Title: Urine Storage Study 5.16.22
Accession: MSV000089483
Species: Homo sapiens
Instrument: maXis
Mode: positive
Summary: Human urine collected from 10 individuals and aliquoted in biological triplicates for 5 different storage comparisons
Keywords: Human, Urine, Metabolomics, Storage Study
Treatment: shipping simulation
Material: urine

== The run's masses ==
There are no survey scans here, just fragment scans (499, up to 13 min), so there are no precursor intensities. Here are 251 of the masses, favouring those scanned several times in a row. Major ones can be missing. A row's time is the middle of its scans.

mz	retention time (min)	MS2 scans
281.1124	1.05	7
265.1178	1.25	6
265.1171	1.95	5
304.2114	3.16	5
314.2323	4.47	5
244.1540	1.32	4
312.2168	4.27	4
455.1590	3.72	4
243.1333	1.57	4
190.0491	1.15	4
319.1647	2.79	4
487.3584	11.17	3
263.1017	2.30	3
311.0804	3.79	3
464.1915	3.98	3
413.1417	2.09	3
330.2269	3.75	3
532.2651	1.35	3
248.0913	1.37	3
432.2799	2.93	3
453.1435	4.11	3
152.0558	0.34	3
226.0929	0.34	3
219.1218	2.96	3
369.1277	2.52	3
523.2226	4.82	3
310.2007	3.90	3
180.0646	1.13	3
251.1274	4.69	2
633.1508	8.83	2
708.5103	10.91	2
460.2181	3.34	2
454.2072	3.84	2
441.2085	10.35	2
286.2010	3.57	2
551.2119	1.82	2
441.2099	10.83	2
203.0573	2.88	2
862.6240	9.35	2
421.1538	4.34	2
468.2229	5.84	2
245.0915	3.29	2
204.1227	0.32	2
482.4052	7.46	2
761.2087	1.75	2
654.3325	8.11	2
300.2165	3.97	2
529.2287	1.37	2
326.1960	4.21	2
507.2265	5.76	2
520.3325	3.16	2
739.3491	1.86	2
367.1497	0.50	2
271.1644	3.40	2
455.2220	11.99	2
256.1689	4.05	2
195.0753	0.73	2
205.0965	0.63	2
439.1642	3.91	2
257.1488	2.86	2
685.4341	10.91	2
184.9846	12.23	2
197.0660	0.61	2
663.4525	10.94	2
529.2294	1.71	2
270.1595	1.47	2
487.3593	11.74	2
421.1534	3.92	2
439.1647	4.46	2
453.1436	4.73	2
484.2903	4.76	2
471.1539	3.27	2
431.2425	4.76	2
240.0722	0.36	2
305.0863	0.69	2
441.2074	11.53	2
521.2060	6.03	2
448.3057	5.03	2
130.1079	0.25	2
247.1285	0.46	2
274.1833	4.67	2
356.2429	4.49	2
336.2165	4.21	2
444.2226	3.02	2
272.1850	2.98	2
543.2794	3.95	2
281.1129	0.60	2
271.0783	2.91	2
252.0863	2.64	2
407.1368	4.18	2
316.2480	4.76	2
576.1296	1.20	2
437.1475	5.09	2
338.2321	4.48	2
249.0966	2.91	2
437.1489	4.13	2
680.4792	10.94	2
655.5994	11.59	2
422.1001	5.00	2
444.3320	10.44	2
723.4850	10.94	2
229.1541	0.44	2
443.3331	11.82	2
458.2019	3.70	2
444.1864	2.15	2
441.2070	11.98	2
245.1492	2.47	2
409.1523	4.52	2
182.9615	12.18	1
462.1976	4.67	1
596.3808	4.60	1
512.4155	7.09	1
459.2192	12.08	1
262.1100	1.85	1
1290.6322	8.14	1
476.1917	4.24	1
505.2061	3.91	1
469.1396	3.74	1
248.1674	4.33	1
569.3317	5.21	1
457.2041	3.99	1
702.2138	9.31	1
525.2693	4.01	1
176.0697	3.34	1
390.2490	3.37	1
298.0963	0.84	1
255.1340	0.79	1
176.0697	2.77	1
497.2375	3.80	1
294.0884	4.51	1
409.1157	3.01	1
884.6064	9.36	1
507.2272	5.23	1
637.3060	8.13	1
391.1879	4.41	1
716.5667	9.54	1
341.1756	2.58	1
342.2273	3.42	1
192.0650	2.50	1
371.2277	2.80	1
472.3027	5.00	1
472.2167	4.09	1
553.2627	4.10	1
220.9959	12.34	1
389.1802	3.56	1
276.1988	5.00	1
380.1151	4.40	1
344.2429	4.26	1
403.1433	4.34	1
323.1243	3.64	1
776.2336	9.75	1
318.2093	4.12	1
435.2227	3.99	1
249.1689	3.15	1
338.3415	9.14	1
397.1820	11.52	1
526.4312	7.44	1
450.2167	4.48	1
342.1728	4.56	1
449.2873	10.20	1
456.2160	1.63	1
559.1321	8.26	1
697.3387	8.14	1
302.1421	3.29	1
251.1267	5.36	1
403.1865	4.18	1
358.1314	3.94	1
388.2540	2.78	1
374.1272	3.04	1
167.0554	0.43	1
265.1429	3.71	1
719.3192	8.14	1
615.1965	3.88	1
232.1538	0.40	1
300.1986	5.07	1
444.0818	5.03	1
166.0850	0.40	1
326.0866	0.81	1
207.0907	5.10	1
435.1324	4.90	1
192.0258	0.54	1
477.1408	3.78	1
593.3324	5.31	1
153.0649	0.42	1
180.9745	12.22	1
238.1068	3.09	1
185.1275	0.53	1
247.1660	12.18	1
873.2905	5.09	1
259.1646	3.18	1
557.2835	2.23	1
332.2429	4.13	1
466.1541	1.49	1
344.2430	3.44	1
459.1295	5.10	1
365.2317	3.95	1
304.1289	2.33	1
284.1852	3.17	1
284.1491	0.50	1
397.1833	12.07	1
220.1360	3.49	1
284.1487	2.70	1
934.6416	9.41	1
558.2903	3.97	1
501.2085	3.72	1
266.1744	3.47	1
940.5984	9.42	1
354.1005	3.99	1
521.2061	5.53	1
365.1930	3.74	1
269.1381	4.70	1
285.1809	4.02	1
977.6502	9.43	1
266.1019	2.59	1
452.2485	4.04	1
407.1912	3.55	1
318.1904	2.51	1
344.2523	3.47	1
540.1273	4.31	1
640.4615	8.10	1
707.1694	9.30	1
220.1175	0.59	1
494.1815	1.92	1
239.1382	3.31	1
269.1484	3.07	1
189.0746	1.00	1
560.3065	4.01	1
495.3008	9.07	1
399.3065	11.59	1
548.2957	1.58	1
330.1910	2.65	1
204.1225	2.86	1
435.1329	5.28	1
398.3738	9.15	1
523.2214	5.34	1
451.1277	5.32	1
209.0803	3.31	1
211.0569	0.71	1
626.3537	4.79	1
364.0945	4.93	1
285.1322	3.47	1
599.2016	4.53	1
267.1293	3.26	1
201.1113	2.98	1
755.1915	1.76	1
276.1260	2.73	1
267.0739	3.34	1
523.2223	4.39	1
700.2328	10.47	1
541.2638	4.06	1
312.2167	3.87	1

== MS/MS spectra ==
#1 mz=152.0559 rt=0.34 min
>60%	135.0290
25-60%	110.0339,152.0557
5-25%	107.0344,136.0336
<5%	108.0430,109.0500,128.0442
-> guanine, C5H5N5O, [M+H]+, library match (level 2). SMILES Nc1nc(=O)c2[nH]cnc2[nH]1 The spectrum does not separate it from Isoguanine (Nc1nc(=O)[nH]c2nc[nH]c12). Belongs to Imidazopyrimidines.
Peak assignments:
109.0500 C4H5N4+ loss of HNCO
110.0339 C4H4N3O+ loss of CH2N2
135.0290 C5H3N4O+ loss of NH3
152.0557 precursor

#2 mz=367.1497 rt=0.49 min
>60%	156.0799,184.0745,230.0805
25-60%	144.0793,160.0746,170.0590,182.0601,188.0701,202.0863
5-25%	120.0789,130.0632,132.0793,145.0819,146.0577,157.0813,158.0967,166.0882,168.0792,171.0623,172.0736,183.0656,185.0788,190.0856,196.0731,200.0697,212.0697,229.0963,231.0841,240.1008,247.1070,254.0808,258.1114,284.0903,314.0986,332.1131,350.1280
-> [M+H]+ of C17H22N2O7. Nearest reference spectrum 1-beta-D-Glucopyranosyl-L-tryptophan, NC(Cc1cn(C2OC(CO)C(O)C(O)C2O)c2ccccc12)C(=O)O; the fit is partial, so an isomer is as likely. Compound class: Nucleosides, nucleotides, and analogues / Nucleoside and nucleotide analogues.
Peak assignments:
132.0793 C9H10N+
144.0793 C10H10N+
156.0799 C11H10N+
160.0746 C10H10NO+
168.0792 C12H10N+
170.0590 C11H8NO+
182.0601 C12H8NO+
188.0701 C11H10NO2+
200.0697 C12H10NO2+
202.0863 C12H12NO2+
229.0963 C13H13N2O2+
230.0805 C13H12NO3+
240.1008 C15H14NO2+
258.1114 C15H16NO3+
314.0986 C17H16NO5+ loss of 2 H2O + NH3

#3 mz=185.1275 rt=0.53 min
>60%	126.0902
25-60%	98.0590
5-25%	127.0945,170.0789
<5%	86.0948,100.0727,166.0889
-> [M+H]+ of C9H16N2O2, probably N-[3-(2-oxopyrrolidin-1-yl)propyl]acetamide, CC(=O)NCCCN1CCCC1=O. Confidence 0.75. Class: Pyrrolidines.
Peak assignments:
98.0590 C5H8NO+ loss of C4H9NO
126.0902 C7H12NO+ loss of C2H5NO
Ranked candidates for C9H16N2O2 [M+H]+:
75% N-[3-(2-oxopyrrolidin-1-yl)propyl]acetamide, CC(=O)NCCCN1CCCC1=O
25% something else

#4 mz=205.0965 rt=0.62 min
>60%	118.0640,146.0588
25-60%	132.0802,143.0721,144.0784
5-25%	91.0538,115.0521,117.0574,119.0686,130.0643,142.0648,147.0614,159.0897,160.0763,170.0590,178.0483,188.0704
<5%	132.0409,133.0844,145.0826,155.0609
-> [M+H]+ of Tryptophan (C11H12N2O2); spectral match. NC(Cc1c[nH]c2ccccc12)C(=O)O Isomers are not excluded.
Peak assignments:
91.0538 C7H7+
117.0574 C8H7N+•
118.0640 C8H8N+ loss of C3H5NO2
130.0643 C9H8N+ indolylmethyl (quinolinium)
132.0802 C9H10N+ loss of C2H3NO2
142.0648 C10H8N+ loss of CH5NO2
143.0721 C10H9N+•
146.0588 C9H8NO+ loss of C2H5NO
159.0897 C10H11N2+ tryptophan immonium
170.0590 C11H8NO+ loss of H2O + NH3
188.0704 C11H10NO2+ loss of NH3

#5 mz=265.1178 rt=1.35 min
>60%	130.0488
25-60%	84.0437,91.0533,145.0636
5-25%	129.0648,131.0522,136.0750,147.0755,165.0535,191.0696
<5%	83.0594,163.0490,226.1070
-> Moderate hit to Phenylacetylglutamine, NC(=O)CCC(NC(=O)Cc1ccccc1)C(=O)O; C13H16N2O4 as [M+H]+. The formula is firmer than the structure.
Peak assignments:
83.0594 C4H7N2+
84.0437 C4H6NO+
91.0533 C7H7+
129.0648 C5H9N2O2+
130.0488 C5H8NO3+
136.0750 C8H10NO+
147.0755 C5H11N2O3+

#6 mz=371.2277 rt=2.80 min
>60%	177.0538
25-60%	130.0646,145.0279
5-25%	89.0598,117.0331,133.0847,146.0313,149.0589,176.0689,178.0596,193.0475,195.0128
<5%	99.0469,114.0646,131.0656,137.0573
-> [M+H]+ of C16H34O9; best candidate, uncertain: Octaethylene glycol, OCCOCCOCCOCCOCCOCCOCCOCCO. This ion alone may not settle the call. Confidence 0.52.
Peak assignments:
89.0598 C4H9O2+
117.0331 C8H5O+
133.0847 C6H13O3+
145.0279 C9H5O2+
149.0589 C9H9O2+
177.0538 C10H9O3+

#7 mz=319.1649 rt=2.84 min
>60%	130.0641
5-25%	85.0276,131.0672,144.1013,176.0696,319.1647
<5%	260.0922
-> [M+H]+ of C17H22N2O4; best candidate, uncertain: C[N+](C)(C)CC(CC(=O)[O-])OC(=O)Cc1c[nH]c2ccccc12. Confidence 0.64. Class: Indoles and derivatives.
Peak assignments:
85.0276 C4H5O2+
130.0641 C9H8N+
144.1013 C7H14NO2+
176.0696 C10H10NO2+
319.1647 precursor
Ranked candidates for C17H22N2O4 [M+H]+:
64% C[N+](C)(C)CC(CC(=O)[O-])OC(=O)Cc1c[nH]c2ccccc12
36% something else

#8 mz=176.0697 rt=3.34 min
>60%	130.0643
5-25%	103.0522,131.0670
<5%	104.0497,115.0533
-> [M+H]+ of C10H9NO2, probably Indole-3-acetic acid, O=C(O)Cc1c[nH]c2ccccc12. Confidence 0.71. Class: Indoles and derivatives.
Peak assignments:
115.0533 C9H7+ loss of CH3NO2
130.0643 C9H8N+ indolylmethyl (quinolinium)
Ranked candidates for C10H9NO2 [M+H]+:
71% Indole-3-acetic acid, O=C(O)Cc1c[nH]c2ccccc12
29% something else

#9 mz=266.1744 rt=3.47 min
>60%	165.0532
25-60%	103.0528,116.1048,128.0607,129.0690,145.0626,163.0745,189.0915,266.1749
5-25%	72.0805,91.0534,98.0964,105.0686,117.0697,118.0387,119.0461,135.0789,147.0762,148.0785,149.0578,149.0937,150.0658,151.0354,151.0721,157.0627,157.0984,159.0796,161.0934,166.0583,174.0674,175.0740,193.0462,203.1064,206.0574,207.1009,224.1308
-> Likely oxprenolol, C=CCOc1ccccc1OCC(O)CNC(C)C or a close isomer (C15H23NO3, [M+H]+). Confidence 0.72.
Peak assignments:
72.0805 C4H10N+
91.0534 C7H7+
98.0964 C6H12N+
103.0528 C8H7+
105.0686 C8H9+
117.0697 C9H9+
128.0607 C10H8+•
129.0690 C10H9+
135.0789 C9H11O+
150.0658 C9H10O2+•
163.0745 C10H11O2+
165.0532 C9H9O3+
203.1064 C13H15O2+
207.1009 C12H15O3+ loss of C3H9N
266.1749 precursor
Ranked candidates for C15H23NO3 [M+H]+:
43% oxprenolol, C=CCOc1ccccc1OCC(O)CNC(C)C
12% 4-Hydroxy-alprenolol, C=CCc1cc(O)ccc1OCC(O)CNC(C)C
45% something else

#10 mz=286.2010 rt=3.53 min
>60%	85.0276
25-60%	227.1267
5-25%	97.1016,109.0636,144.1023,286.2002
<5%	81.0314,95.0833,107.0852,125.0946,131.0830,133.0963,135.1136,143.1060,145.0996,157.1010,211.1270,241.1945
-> acylcarnitine; CAR 8:1; C15H27NO4; [M+H]+.
Peak assignments:
85.0276 C4H5O2+
97.1016 C7H13+
107.0852 C8H11+
109.0636 C7H9O+
125.0946 C8H13O+
227.1267 C12H19O4+ loss of C3H9N
286.2002 precursor

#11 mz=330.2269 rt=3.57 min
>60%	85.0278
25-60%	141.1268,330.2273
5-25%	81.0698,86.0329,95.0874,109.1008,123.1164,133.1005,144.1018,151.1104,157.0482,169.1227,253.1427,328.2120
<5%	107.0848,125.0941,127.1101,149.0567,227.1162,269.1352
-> Lipid: CAR 10:1;O (C17H31NO5, [M+H]+).
Peak assignments:
81.0698 C6H9+
85.0278 C4H5O2+
107.0848 C8H11+
109.1008 C8H13+
123.1164 C9H15+
127.1101 C8H15O+
133.1005 C10H13+
141.1268 C9H17O+
144.1018 C7H14NO2+
151.1104 C10H15O+
157.0482 C7H9O4+
253.1427 C14H21O4+
330.2273 precursor

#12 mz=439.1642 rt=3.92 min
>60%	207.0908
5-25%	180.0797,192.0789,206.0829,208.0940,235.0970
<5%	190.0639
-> Tentatively CC(O)CCc1nc(Cl)c(CO)n1Cc1ccc(-c2ccccc2-c2nn[nH]n2)cc1 or a related isomer (C22H23ClN6O2, [M+H]+). Confidence 0.52.
Peak assignments:
180.0797 C13H10N+
192.0789 C14H10N+
207.0908 C14H11N2+
Ranked candidates for C22H23ClN6O2 [M+H]+:
41% CC(O)CCc1nc(Cl)c(CO)n1Cc1ccc(-c2ccccc2-c2nn[nH]n2)cc1
6% CCCC(O)c1nc(Cl)c(CO)n1Cc1ccc(-c2ccccc2-c2nn[nH]n2)cc1
53% something else

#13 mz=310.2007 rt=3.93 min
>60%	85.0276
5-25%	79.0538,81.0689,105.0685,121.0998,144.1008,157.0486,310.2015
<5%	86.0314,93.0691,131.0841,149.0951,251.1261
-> Level 3: CAR 10:3 | C17H27NO4 | [M+H]+. The chain is known only by its carbons and double bonds.
Peak assignments:
79.0538 C6H7+
81.0689 C6H9+
85.0276 C4H5O2+
93.0691 C7H9+
105.0685 C8H9+
121.0998 C9H13+
131.0841 C10H11+
144.1008 C7H14NO2+
149.0951 C10H13O+
157.0486 C7H9O4+
251.1261 C14H19O4+ loss of C3H9N
310.2015 precursor

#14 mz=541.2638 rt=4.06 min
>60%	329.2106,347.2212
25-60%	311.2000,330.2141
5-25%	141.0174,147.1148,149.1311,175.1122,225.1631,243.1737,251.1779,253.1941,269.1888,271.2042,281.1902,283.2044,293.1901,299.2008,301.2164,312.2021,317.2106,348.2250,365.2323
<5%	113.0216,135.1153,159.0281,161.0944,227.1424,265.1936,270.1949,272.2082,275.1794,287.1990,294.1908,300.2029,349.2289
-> Tentatively CC12CCC(OC3OC(C(=O)O)C(O)C(O)C3O)CC1CCC1C2C(=O)CC2(C)C1CCC2(O)C(=O)CO or a related isomer (C27H40O11, [M+H]+). Confidence 0.52. Class: Steroids and steroid derivatives.
Peak assignments:
141.0174 C6H5O4+
149.1311 C11H17+
161.0944 C11H13O+
225.1631 C17H21+
227.1424 C16H19O+
243.1737 C17H23O+
251.1779 C19H23+
253.1941 C19H25+
265.1936 C20H25+
269.1888 C19H25O+
271.2042 C19H27O+
283.2044 C20H27O+
287.1990 C19H27O2+
311.2000 C21H27O2+
317.2106 C20H29O3+
329.2106 C21H29O3+
347.2212 C21H31O4+
365.2323 C21H33O5+
Ranked candidates for C27H40O11 [M+H]+:
33% CC12CCC(OC3OC(C(=O)O)C(O)C(O)C3O)CC1CCC1C2C(=O)CC2(C)C1CCC2(O)C(=O)CO
23% CC12CCC(O)CC1CCC1C2C(=O)CC2(C)C1CCC2(O)C(=O)COC1OC(C(=O)O)C(O)C(O)C1O
44% something else

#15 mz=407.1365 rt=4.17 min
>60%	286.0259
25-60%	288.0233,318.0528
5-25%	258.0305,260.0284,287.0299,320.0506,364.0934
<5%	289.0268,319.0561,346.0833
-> Amlodipine metabolite M9, CCOC(=O)c1c(COCCN)nc(C)c(C(=O)OC)c1-c1ccccc1Cl; C20H23ClN2O5, [M+H]+. No standard was run. Some main peaks are unassigned, so the spectrum may be mixed.

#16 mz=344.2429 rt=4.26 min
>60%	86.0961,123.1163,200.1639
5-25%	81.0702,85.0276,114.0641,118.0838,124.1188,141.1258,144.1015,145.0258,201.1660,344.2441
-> Tentatively the lipid CAR 11:1;O (C18H33NO5, [M+H]+). Confidence 0.58.
Peak assignments:
81.0702 C6H9+
85.0276 C4H5O2+
86.0961 C5H12N+
123.1163 C9H15+
141.1258 C9H17O+
144.1015 C7H14NO2+
200.1639 C11H22NO2+
344.2441 precursor

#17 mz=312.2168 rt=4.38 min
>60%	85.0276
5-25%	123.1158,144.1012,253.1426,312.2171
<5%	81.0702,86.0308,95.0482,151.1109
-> Lipid: CAR 10:2 (C17H29NO4, [M+H]+).
Peak assignments:
81.0702 C6H9+
85.0276 C4H5O2+
123.1158 C9H15+
144.1012 C7H14NO2+
151.1109 C10H15O+
253.1426 C14H21O4+ loss of C3H9N
312.2171 precursor

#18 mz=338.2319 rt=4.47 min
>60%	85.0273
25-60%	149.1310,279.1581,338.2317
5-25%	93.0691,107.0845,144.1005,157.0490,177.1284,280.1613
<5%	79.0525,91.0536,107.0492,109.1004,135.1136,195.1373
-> Level 3: CAR 12:3 | C19H31NO4 | [M+H]+. Double-bond position and branching are not determined.
Peak assignments:
85.0273 C4H5O2+
93.0691 C7H9+
107.0845 C8H11+
144.1005 C7H14NO2+
149.1310 C11H17+
157.0490 C7H9O4+
195.1373 C12H19O2+
279.1581 C16H23O4+ loss of C3H9N
338.2317 precursor

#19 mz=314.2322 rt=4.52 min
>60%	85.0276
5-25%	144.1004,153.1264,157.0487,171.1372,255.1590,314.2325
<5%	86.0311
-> Level 3: CAR 10:1 | C17H31NO4 | [M+H]+.
Peak assignments:
85.0276 C4H5O2+
144.1004 C7H14NO2+
153.1264 C10H17O+
157.0487 C7H9O4+
171.1372 C10H19O2+
255.1590 C14H23O4+ loss of C3H9N
314.2325 precursor

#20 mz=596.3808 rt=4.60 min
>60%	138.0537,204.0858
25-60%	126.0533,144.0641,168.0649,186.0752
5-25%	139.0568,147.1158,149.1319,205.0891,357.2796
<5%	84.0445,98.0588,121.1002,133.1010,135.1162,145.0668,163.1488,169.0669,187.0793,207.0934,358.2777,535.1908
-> Tentatively CC(=O)NC1C(OC2CC3C4CCC(C(C)CCC(=O)O)C4(C)CCC3C3(C)CCC(O)CC23)OC(CO)C(O)C1O or a related isomer (C32H53NO9, [M+H]+). Confidence 0.52. Class: Steroids and steroid derivatives.
Peak assignments:
126.0533 C6H8NO2+
138.0537 C7H8NO2+
144.0641 C6H10NO3+
147.1158 C11H15+
149.1319 C11H17+
168.0649 C8H10NO3+
186.0752 C8H12NO4+
204.0858 C8H14NO5+
Ranked candidates for C32H53NO9 [M+H]+:
11% CC(=O)NC1C(OC2CC3C4CCC(C(C)CCC(=O)O)C4(C)CCC3C3(C)CCC(O)CC23)OC(CO)C(O)C1O
8% CC(=O)NC1C(OC2CCC3(C)C(C2)CC(O)C2C3CCC3(C)C(C(C)CCC(=O)O)CCC23)OC(CO)C(O)C1O
5% CC(=O)NC1C(OC2CC3CC(O)CCC3(C)C3CCC4(C)C(C(C)CCC(=O)O)CCC4C23)OC(CO)C(O)C1O
5% CC(=O)NC1C(OC2CCC3(C)C(CCC4C3CC(O)C3(C)C(C(C)CCC(=O)O)CCC43)C2)OC(CO)C(O)C1O
4% CC(=O)NC1C(OC2CCC3(C)C(C2)C(O)CC2C4CCC(C(C)CCC(=O)O)C4(C)CCC23)OC(CO)C(O)C1O
67% something else

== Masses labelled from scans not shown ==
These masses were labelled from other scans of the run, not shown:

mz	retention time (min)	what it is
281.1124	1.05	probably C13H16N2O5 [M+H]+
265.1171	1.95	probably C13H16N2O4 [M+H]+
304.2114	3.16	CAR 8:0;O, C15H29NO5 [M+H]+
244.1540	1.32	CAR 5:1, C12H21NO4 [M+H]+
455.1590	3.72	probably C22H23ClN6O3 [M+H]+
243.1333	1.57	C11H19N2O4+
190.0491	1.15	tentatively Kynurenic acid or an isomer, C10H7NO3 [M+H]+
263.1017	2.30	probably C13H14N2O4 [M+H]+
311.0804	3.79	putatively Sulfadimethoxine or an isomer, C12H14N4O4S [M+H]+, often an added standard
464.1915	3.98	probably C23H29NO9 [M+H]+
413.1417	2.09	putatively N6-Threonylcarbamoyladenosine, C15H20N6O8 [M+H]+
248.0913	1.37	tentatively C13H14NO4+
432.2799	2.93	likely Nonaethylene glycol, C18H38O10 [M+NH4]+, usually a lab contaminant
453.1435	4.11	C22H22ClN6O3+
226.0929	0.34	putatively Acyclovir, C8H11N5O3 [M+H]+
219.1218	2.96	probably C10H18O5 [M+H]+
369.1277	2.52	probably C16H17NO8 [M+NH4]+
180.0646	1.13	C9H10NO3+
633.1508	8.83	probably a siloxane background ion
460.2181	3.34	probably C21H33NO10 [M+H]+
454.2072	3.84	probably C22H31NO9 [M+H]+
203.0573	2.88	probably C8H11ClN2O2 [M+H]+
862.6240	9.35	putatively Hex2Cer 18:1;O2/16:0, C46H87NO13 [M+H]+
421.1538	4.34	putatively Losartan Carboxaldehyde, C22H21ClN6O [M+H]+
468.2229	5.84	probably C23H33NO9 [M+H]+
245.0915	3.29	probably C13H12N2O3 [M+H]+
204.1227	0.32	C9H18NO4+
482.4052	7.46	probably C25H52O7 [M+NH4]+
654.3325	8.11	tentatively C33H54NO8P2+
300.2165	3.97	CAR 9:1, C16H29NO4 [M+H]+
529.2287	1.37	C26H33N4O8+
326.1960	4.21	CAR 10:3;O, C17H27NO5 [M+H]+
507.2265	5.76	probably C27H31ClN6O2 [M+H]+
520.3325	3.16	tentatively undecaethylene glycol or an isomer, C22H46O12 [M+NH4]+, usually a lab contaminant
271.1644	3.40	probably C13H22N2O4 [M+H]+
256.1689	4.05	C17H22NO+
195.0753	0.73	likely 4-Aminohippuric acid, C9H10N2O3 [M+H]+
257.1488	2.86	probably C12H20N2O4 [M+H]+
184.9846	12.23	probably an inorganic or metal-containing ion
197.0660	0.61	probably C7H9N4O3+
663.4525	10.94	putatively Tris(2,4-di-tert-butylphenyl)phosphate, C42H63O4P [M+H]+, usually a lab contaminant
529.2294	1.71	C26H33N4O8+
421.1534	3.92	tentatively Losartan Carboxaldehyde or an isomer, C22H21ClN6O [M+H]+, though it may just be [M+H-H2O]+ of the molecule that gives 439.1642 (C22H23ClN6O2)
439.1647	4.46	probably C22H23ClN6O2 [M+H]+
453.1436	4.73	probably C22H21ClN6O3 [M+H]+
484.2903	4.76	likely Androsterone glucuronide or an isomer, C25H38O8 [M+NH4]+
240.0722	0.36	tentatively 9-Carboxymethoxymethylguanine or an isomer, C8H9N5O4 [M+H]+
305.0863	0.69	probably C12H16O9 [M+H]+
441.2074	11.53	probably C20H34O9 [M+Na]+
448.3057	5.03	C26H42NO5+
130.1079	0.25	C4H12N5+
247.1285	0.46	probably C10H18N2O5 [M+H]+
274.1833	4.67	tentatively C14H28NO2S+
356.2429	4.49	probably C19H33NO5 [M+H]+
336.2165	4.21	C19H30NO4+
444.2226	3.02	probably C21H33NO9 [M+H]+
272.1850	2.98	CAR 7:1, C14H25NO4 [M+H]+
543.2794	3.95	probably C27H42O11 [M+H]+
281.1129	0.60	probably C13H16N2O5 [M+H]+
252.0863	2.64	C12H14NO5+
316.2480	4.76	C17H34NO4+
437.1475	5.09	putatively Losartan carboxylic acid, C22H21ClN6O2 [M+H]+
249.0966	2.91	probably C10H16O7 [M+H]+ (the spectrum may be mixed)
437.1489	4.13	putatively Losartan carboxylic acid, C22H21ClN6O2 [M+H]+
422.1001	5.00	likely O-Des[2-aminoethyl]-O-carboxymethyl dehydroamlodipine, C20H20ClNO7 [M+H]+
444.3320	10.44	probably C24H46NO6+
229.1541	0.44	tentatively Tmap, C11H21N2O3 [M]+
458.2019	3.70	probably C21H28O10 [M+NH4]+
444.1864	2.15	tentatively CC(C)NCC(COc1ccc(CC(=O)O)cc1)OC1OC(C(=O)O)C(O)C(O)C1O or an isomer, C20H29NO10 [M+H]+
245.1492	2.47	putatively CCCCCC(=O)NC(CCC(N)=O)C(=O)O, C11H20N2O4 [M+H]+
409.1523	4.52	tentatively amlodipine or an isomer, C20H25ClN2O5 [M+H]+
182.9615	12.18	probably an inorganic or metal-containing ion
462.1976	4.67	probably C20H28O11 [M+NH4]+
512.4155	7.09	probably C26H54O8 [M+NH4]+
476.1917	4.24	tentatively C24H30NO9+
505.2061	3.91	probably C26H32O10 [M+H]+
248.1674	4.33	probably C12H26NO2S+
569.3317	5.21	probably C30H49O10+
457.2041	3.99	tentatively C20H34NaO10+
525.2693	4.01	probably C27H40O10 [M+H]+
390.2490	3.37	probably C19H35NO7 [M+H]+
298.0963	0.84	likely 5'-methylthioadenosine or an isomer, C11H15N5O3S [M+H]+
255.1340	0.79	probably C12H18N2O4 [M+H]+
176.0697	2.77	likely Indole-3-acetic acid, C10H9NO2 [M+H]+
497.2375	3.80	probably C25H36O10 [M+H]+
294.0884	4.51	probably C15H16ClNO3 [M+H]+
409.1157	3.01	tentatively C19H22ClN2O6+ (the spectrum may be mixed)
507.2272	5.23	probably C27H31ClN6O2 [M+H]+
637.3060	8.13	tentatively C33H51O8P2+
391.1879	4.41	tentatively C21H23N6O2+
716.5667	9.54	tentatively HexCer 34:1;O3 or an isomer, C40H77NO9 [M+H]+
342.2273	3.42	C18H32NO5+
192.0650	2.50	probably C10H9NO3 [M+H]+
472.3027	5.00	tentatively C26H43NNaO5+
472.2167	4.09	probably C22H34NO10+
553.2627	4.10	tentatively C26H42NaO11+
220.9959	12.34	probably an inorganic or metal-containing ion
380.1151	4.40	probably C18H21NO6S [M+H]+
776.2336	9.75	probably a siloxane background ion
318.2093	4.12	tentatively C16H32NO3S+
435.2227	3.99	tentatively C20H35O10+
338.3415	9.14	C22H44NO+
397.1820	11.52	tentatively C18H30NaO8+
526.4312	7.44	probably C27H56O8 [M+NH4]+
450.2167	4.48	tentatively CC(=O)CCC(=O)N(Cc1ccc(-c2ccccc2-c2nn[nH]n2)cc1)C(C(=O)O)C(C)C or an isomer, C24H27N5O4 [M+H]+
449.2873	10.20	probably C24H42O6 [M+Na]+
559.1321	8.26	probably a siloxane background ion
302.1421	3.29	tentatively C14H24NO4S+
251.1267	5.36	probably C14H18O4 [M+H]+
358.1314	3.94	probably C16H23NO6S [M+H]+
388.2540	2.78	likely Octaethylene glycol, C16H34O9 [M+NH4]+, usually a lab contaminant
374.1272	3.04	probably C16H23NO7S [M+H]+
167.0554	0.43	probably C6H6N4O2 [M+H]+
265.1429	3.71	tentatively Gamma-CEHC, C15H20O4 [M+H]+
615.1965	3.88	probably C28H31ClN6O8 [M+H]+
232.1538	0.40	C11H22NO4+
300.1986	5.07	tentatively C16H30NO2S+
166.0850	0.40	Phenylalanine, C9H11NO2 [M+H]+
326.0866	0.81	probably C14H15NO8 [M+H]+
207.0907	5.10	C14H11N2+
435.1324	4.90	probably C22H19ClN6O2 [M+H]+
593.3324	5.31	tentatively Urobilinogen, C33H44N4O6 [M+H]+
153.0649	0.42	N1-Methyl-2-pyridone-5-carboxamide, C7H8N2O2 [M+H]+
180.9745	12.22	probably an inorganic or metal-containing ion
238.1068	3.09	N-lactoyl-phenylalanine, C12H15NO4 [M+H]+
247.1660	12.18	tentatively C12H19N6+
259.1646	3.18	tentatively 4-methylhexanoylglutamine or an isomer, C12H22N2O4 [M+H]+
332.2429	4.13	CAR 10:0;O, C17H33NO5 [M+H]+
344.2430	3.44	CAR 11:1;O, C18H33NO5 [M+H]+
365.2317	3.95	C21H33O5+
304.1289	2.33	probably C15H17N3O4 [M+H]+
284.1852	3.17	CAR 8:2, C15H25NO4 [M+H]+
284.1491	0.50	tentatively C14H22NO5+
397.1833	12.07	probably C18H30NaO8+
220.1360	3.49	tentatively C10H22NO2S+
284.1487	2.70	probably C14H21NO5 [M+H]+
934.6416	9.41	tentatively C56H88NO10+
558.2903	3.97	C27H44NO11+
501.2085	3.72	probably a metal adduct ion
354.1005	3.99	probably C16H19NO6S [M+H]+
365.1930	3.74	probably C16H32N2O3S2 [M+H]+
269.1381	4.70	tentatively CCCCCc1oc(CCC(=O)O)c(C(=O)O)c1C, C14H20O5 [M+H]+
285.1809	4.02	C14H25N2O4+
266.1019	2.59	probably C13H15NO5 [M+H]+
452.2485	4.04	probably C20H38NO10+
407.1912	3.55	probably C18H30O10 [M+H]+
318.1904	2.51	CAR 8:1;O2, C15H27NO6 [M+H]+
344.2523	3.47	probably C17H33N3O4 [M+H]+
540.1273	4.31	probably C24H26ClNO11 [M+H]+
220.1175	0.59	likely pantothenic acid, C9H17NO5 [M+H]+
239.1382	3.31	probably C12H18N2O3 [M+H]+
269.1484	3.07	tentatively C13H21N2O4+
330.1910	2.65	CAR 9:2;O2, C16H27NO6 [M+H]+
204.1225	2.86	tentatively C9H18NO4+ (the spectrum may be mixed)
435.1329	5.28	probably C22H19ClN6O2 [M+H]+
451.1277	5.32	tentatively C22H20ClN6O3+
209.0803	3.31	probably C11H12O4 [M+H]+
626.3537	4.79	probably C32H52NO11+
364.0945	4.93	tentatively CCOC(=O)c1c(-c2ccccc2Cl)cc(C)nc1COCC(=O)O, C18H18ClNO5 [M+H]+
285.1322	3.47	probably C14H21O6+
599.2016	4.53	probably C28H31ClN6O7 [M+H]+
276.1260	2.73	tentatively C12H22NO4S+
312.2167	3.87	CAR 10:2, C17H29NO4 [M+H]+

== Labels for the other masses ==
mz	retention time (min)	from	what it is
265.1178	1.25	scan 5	tentatively Phenylacetylglutamine or an isomer, C13H16N2O4 [M+H]+
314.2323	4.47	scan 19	CAR 10:1, C17H31NO4 [M+H]+
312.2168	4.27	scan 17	CAR 10:2, C17H29NO4 [M+H]+
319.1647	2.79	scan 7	tentatively C[N+](C)(C)CC(CC(=O)[O-])OC(=O)Cc1c[nH]c2ccccc12, C17H22N2O4 [M+H]+
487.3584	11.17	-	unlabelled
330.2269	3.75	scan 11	CAR 10:1;O, C17H31NO5 [M+H]+
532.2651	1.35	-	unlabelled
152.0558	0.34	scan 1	putatively guanine or an isomer, C5H5N5O [M+H]+
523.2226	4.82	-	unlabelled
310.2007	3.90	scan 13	CAR 10:3, C17H27NO4 [M+H]+
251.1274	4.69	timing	probably [M+H-H2O]+ of the molecule that gives 269.1381 (tentatively CCCCCc1oc(CCC(=O)O)c(C(=O)O)c1C)
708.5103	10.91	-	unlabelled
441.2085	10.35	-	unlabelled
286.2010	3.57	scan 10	CAR 8:1, C15H27NO4 [M+H]+
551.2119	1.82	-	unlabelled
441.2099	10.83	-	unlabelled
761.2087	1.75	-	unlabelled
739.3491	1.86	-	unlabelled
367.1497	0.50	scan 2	tentatively 1-beta-D-Glucopyranosyl-L-tryptophan or an isomer, C17H22N2O7 [M+H]+
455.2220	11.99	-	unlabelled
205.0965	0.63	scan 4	putatively Tryptophan, C11H12N2O2 [M+H]+
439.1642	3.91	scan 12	tentatively CC(O)CCc1nc(Cl)c(CO)n1Cc1ccc(-c2ccccc2-c2nn[nH]n2)cc1 or an isomer, C22H23ClN6O2 [M+H]+
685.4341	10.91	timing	probably [M+Na]+ of the molecule that gives 663.4525 (putatively Tris(2,4-di-tert-butylphenyl)phosphate), usually a lab contaminant
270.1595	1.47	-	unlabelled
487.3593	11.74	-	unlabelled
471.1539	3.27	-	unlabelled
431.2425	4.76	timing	probably [M+H-2H2O]+ of the molecule that gives 484.2903 (likely Androsterone glucuronide or an isomer)
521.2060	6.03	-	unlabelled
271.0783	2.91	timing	probably [M+Na]+ of the molecule that gives 249.0966 (C10H16O7)
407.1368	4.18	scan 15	likely Amlodipine metabolite M9, C20H23ClN2O5 [M+H]+ (the spectrum may be mixed)
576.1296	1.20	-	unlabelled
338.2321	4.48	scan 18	CAR 12:3, C19H31NO4 [M+H]+
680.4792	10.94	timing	probably [M+NH4]+ of the molecule that gives 663.4525 (putatively Tris(2,4-di-tert-butylphenyl)phosphate), usually a lab contaminant
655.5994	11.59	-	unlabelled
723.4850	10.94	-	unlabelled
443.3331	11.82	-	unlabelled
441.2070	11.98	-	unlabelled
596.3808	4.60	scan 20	tentatively CC(=O)NC1C(OC2CC3C4CCC(C(C)CCC(=O)O)C4(C)CCC3C3(C)CCC(O)CC23)OC(CO)C(O)C1O or an isomer, C32H53NO9 [M+H]+
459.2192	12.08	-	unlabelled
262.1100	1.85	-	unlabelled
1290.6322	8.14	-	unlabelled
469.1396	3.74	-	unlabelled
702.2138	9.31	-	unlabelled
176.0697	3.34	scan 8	likely Indole-3-acetic acid, C10H9NO2 [M+H]+
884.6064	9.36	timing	probably [M+Na]+ of the molecule that gives 862.6240 (putatively Hex2Cer 18:1;O2/16:0)
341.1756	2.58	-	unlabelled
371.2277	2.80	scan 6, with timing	probably [M+H]+ of the molecule that gives 388.2540 (likely Octaethylene glycol), usually a lab contaminant
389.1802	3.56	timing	probably [M+H-H2O]+ of the molecule that gives 407.1912 (C18H30O10)
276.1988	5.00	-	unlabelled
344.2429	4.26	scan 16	tentatively CAR 11:1;O, C18H33NO5 [M+H]+
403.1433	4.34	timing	probably [M+H-H2O]+ of the molecule that gives 421.1538 (putatively Losartan Carboxaldehyde)
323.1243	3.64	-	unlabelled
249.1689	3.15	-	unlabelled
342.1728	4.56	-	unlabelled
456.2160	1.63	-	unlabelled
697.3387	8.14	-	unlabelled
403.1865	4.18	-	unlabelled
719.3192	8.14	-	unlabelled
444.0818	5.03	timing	probably [M+Na]+ of the molecule that gives 422.1001 (C20H20ClNO7)
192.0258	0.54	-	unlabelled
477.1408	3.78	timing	probably [M+Na]+ of the molecule that gives 455.1590 (C22H23ClN6O3)
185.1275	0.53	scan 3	likely N-[3-(2-oxopyrrolidin-1-yl)propyl]acetamide, C9H16N2O2 [M+H]+
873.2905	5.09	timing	probably [2M+H]+ of the molecule that gives 437.1475 (putatively Losartan carboxylic acid)
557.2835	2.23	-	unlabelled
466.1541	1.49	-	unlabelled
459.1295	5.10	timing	probably [M+Na]+ of the molecule that gives 437.1475 (putatively Losartan carboxylic acid)
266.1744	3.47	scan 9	likely oxprenolol or an isomer, C15H23NO3 [M+H]+
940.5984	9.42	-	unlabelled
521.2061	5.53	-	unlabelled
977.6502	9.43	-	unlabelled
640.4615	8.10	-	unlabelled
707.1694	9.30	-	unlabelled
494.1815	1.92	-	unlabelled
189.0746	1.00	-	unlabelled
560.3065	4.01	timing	probably [M+NH4]+ of the molecule that gives 543.2794 (C27H42O11)
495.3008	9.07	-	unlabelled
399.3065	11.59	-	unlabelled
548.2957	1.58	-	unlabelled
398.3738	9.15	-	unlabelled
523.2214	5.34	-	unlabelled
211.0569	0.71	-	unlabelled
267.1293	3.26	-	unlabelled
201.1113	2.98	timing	probably [M+H-H2O]+ of the molecule that gives 219.1218 (C10H18O5)
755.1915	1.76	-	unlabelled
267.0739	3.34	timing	probably [M+Na]+ of the molecule that gives 245.0915 (C13H12N2O3)
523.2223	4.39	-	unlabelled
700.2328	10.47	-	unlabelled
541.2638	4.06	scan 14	tentatively CC12CCC(OC3OC(C(=O)O)C(O)C(O)C3O)CC1CCC1C2C(=O)CC2(C)C1CCC2(O)C(=O)CO or an isomer, C27H40O11 [M+H]+

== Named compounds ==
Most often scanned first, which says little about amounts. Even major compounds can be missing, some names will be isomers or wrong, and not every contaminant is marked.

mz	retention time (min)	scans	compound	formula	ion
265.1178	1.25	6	tentatively Phenylacetylglutamine or an isomer	C13H16N2O4	[M+H]+
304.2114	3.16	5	CAR 8:0;O	C15H29NO5	[M+H]+
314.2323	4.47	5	CAR 10:1	C17H31NO4	[M+H]+
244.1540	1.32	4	CAR 5:1	C12H21NO4	[M+H]+
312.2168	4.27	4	CAR 10:2	C17H29NO4	[M+H]+
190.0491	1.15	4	tentatively Kynurenic acid or an isomer	C10H7NO3	[M+H]+
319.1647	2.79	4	tentatively C[N+](C)(C)CC(CC(=O)[O-])OC(=O)Cc1c[nH]c2ccccc12	C17H22N2O4	[M+H]+
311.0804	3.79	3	putatively Sulfadimethoxine or an isomer, often an added standard	C12H14N4O4S	[M+H]+
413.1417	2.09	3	putatively N6-Threonylcarbamoyladenosine	C15H20N6O8	[M+H]+
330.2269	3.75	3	CAR 10:1;O	C17H31NO5	[M+H]+
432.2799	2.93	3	likely Nonaethylene glycol, usually a lab contaminant	C18H38O10	[M+NH4]+
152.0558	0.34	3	putatively guanine or an isomer	C5H5N5O	[M+H]+
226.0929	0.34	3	putatively Acyclovir	C8H11N5O3	[M+H]+
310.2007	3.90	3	CAR 10:3	C17H27NO4	[M+H]+
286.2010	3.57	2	CAR 8:1	C15H27NO4	[M+H]+
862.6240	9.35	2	putatively Hex2Cer 18:1;O2/16:0	C46H87NO13	[M+H]+
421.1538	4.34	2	putatively Losartan Carboxaldehyde	C22H21ClN6O	[M+H]+
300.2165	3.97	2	CAR 9:1	C16H29NO4	[M+H]+
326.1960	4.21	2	CAR 10:3;O	C17H27NO5	[M+H]+
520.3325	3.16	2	tentatively undecaethylene glycol or an isomer, usually a lab contaminant	C22H46O12	[M+NH4]+
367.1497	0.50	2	tentatively 1-beta-D-Glucopyranosyl-L-tryptophan or an isomer	C17H22N2O7	[M+H]+
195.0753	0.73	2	likely 4-Aminohippuric acid	C9H10N2O3	[M+H]+
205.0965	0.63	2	putatively Tryptophan	C11H12N2O2	[M+H]+
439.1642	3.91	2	tentatively CC(O)CCc1nc(Cl)c(CO)n1Cc1ccc(-c2ccccc2-c2nn[nH]n2)cc1 or an isomer	C22H23ClN6O2	[M+H]+
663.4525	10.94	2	putatively Tris(2,4-di-tert-butylphenyl)phosphate, usually a lab contaminant	C42H63O4P	[M+H]+
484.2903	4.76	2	likely Androsterone glucuronide or an isomer	C25H38O8	[M+NH4]+
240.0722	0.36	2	tentatively 9-Carboxymethoxymethylguanine or an isomer	C8H9N5O4	[M+H]+
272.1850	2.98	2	CAR 7:1	C14H25NO4	[M+H]+
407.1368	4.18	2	likely Amlodipine metabolite M9 (the spectrum may be mixed)	C20H23ClN2O5	[M+H]+
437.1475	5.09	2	putatively Losartan carboxylic acid	C22H21ClN6O2	[M+H]+
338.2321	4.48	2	CAR 12:3	C19H31NO4	[M+H]+
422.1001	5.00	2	likely O-Des[2-aminoethyl]-O-carboxymethyl dehydroamlodipine	C20H20ClNO7	[M+H]+
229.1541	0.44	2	tentatively Tmap	C11H21N2O3	[M]+
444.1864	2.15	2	tentatively CC(C)NCC(COc1ccc(CC(=O)O)cc1)OC1OC(C(=O)O)C(O)C(O)C1O or an isomer	C20H29NO10	[M+H]+
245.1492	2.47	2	putatively CCCCCC(=O)NC(CCC(N)=O)C(=O)O	C11H20N2O4	[M+H]+
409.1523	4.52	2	tentatively amlodipine or an isomer	C20H25ClN2O5	[M+H]+
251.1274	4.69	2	tentatively CCCCCc1oc(CCC(=O)O)c(C(=O)O)c1C	C14H20O5	probably [M+H-H2O]+
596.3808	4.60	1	tentatively CC(=O)NC1C(OC2CC3C4CCC(C(C)CCC(=O)O)C4(C)CCC3C3(C)CCC(O)CC23)OC(CO)C(O)C1O or an isomer	C32H53NO9	[M+H]+
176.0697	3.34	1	likely Indole-3-acetic acid	C10H9NO2	[M+H]+
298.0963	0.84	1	likely 5'-methylthioadenosine or an isomer	C11H15N5O3S	[M+H]+
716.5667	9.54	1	tentatively HexCer 34:1;O3 or an isomer	C40H77NO9	[M+H]+
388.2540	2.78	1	likely Octaethylene glycol, usually a lab contaminant	C16H34O9	[M+NH4]+
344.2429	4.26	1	tentatively CAR 11:1;O	C18H33NO5	[M+H]+
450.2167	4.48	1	tentatively CC(=O)CCC(=O)N(Cc1ccc(-c2ccccc2-c2nn[nH]n2)cc1)C(C(=O)O)C(C)C or an isomer	C24H27N5O4	[M+H]+
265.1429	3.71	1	tentatively Gamma-CEHC	C15H20O4	[M+H]+
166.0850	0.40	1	Phenylalanine	C9H11NO2	[M+H]+
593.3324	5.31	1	tentatively Urobilinogen	C33H44N4O6	[M+H]+
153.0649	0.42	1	N1-Methyl-2-pyridone-5-carboxamide	C7H8N2O2	[M+H]+
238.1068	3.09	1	N-lactoyl-phenylalanine	C12H15NO4	[M+H]+
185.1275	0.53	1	likely N-[3-(2-oxopyrrolidin-1-yl)propyl]acetamide	C9H16N2O2	[M+H]+
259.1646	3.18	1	tentatively 4-methylhexanoylglutamine or an isomer	C12H22N2O4	[M+H]+
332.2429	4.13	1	CAR 10:0;O	C17H33NO5	[M+H]+
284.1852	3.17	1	CAR 8:2	C15H25NO4	[M+H]+
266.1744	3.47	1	likely oxprenolol or an isomer	C15H23NO3	[M+H]+
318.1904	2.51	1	CAR 8:1;O2	C15H27NO6	[M+H]+
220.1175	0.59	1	likely pantothenic acid	C9H17NO5	[M+H]+
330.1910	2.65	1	CAR 9:2;O2	C16H27NO6	[M+H]+
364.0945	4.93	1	tentatively CCOC(=O)c1c(-c2ccccc2Cl)cc(C)nc1COCC(=O)O	C18H18ClNO5	[M+H]+
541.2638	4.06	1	tentatively CC12CCC(OC3OC(C(=O)O)C(O)C(O)C3O)CC1CCC1C2C(=O)CC2(C)C1CCC2(O)C(=O)CO or an isomer	C27H40O11	[M+H]+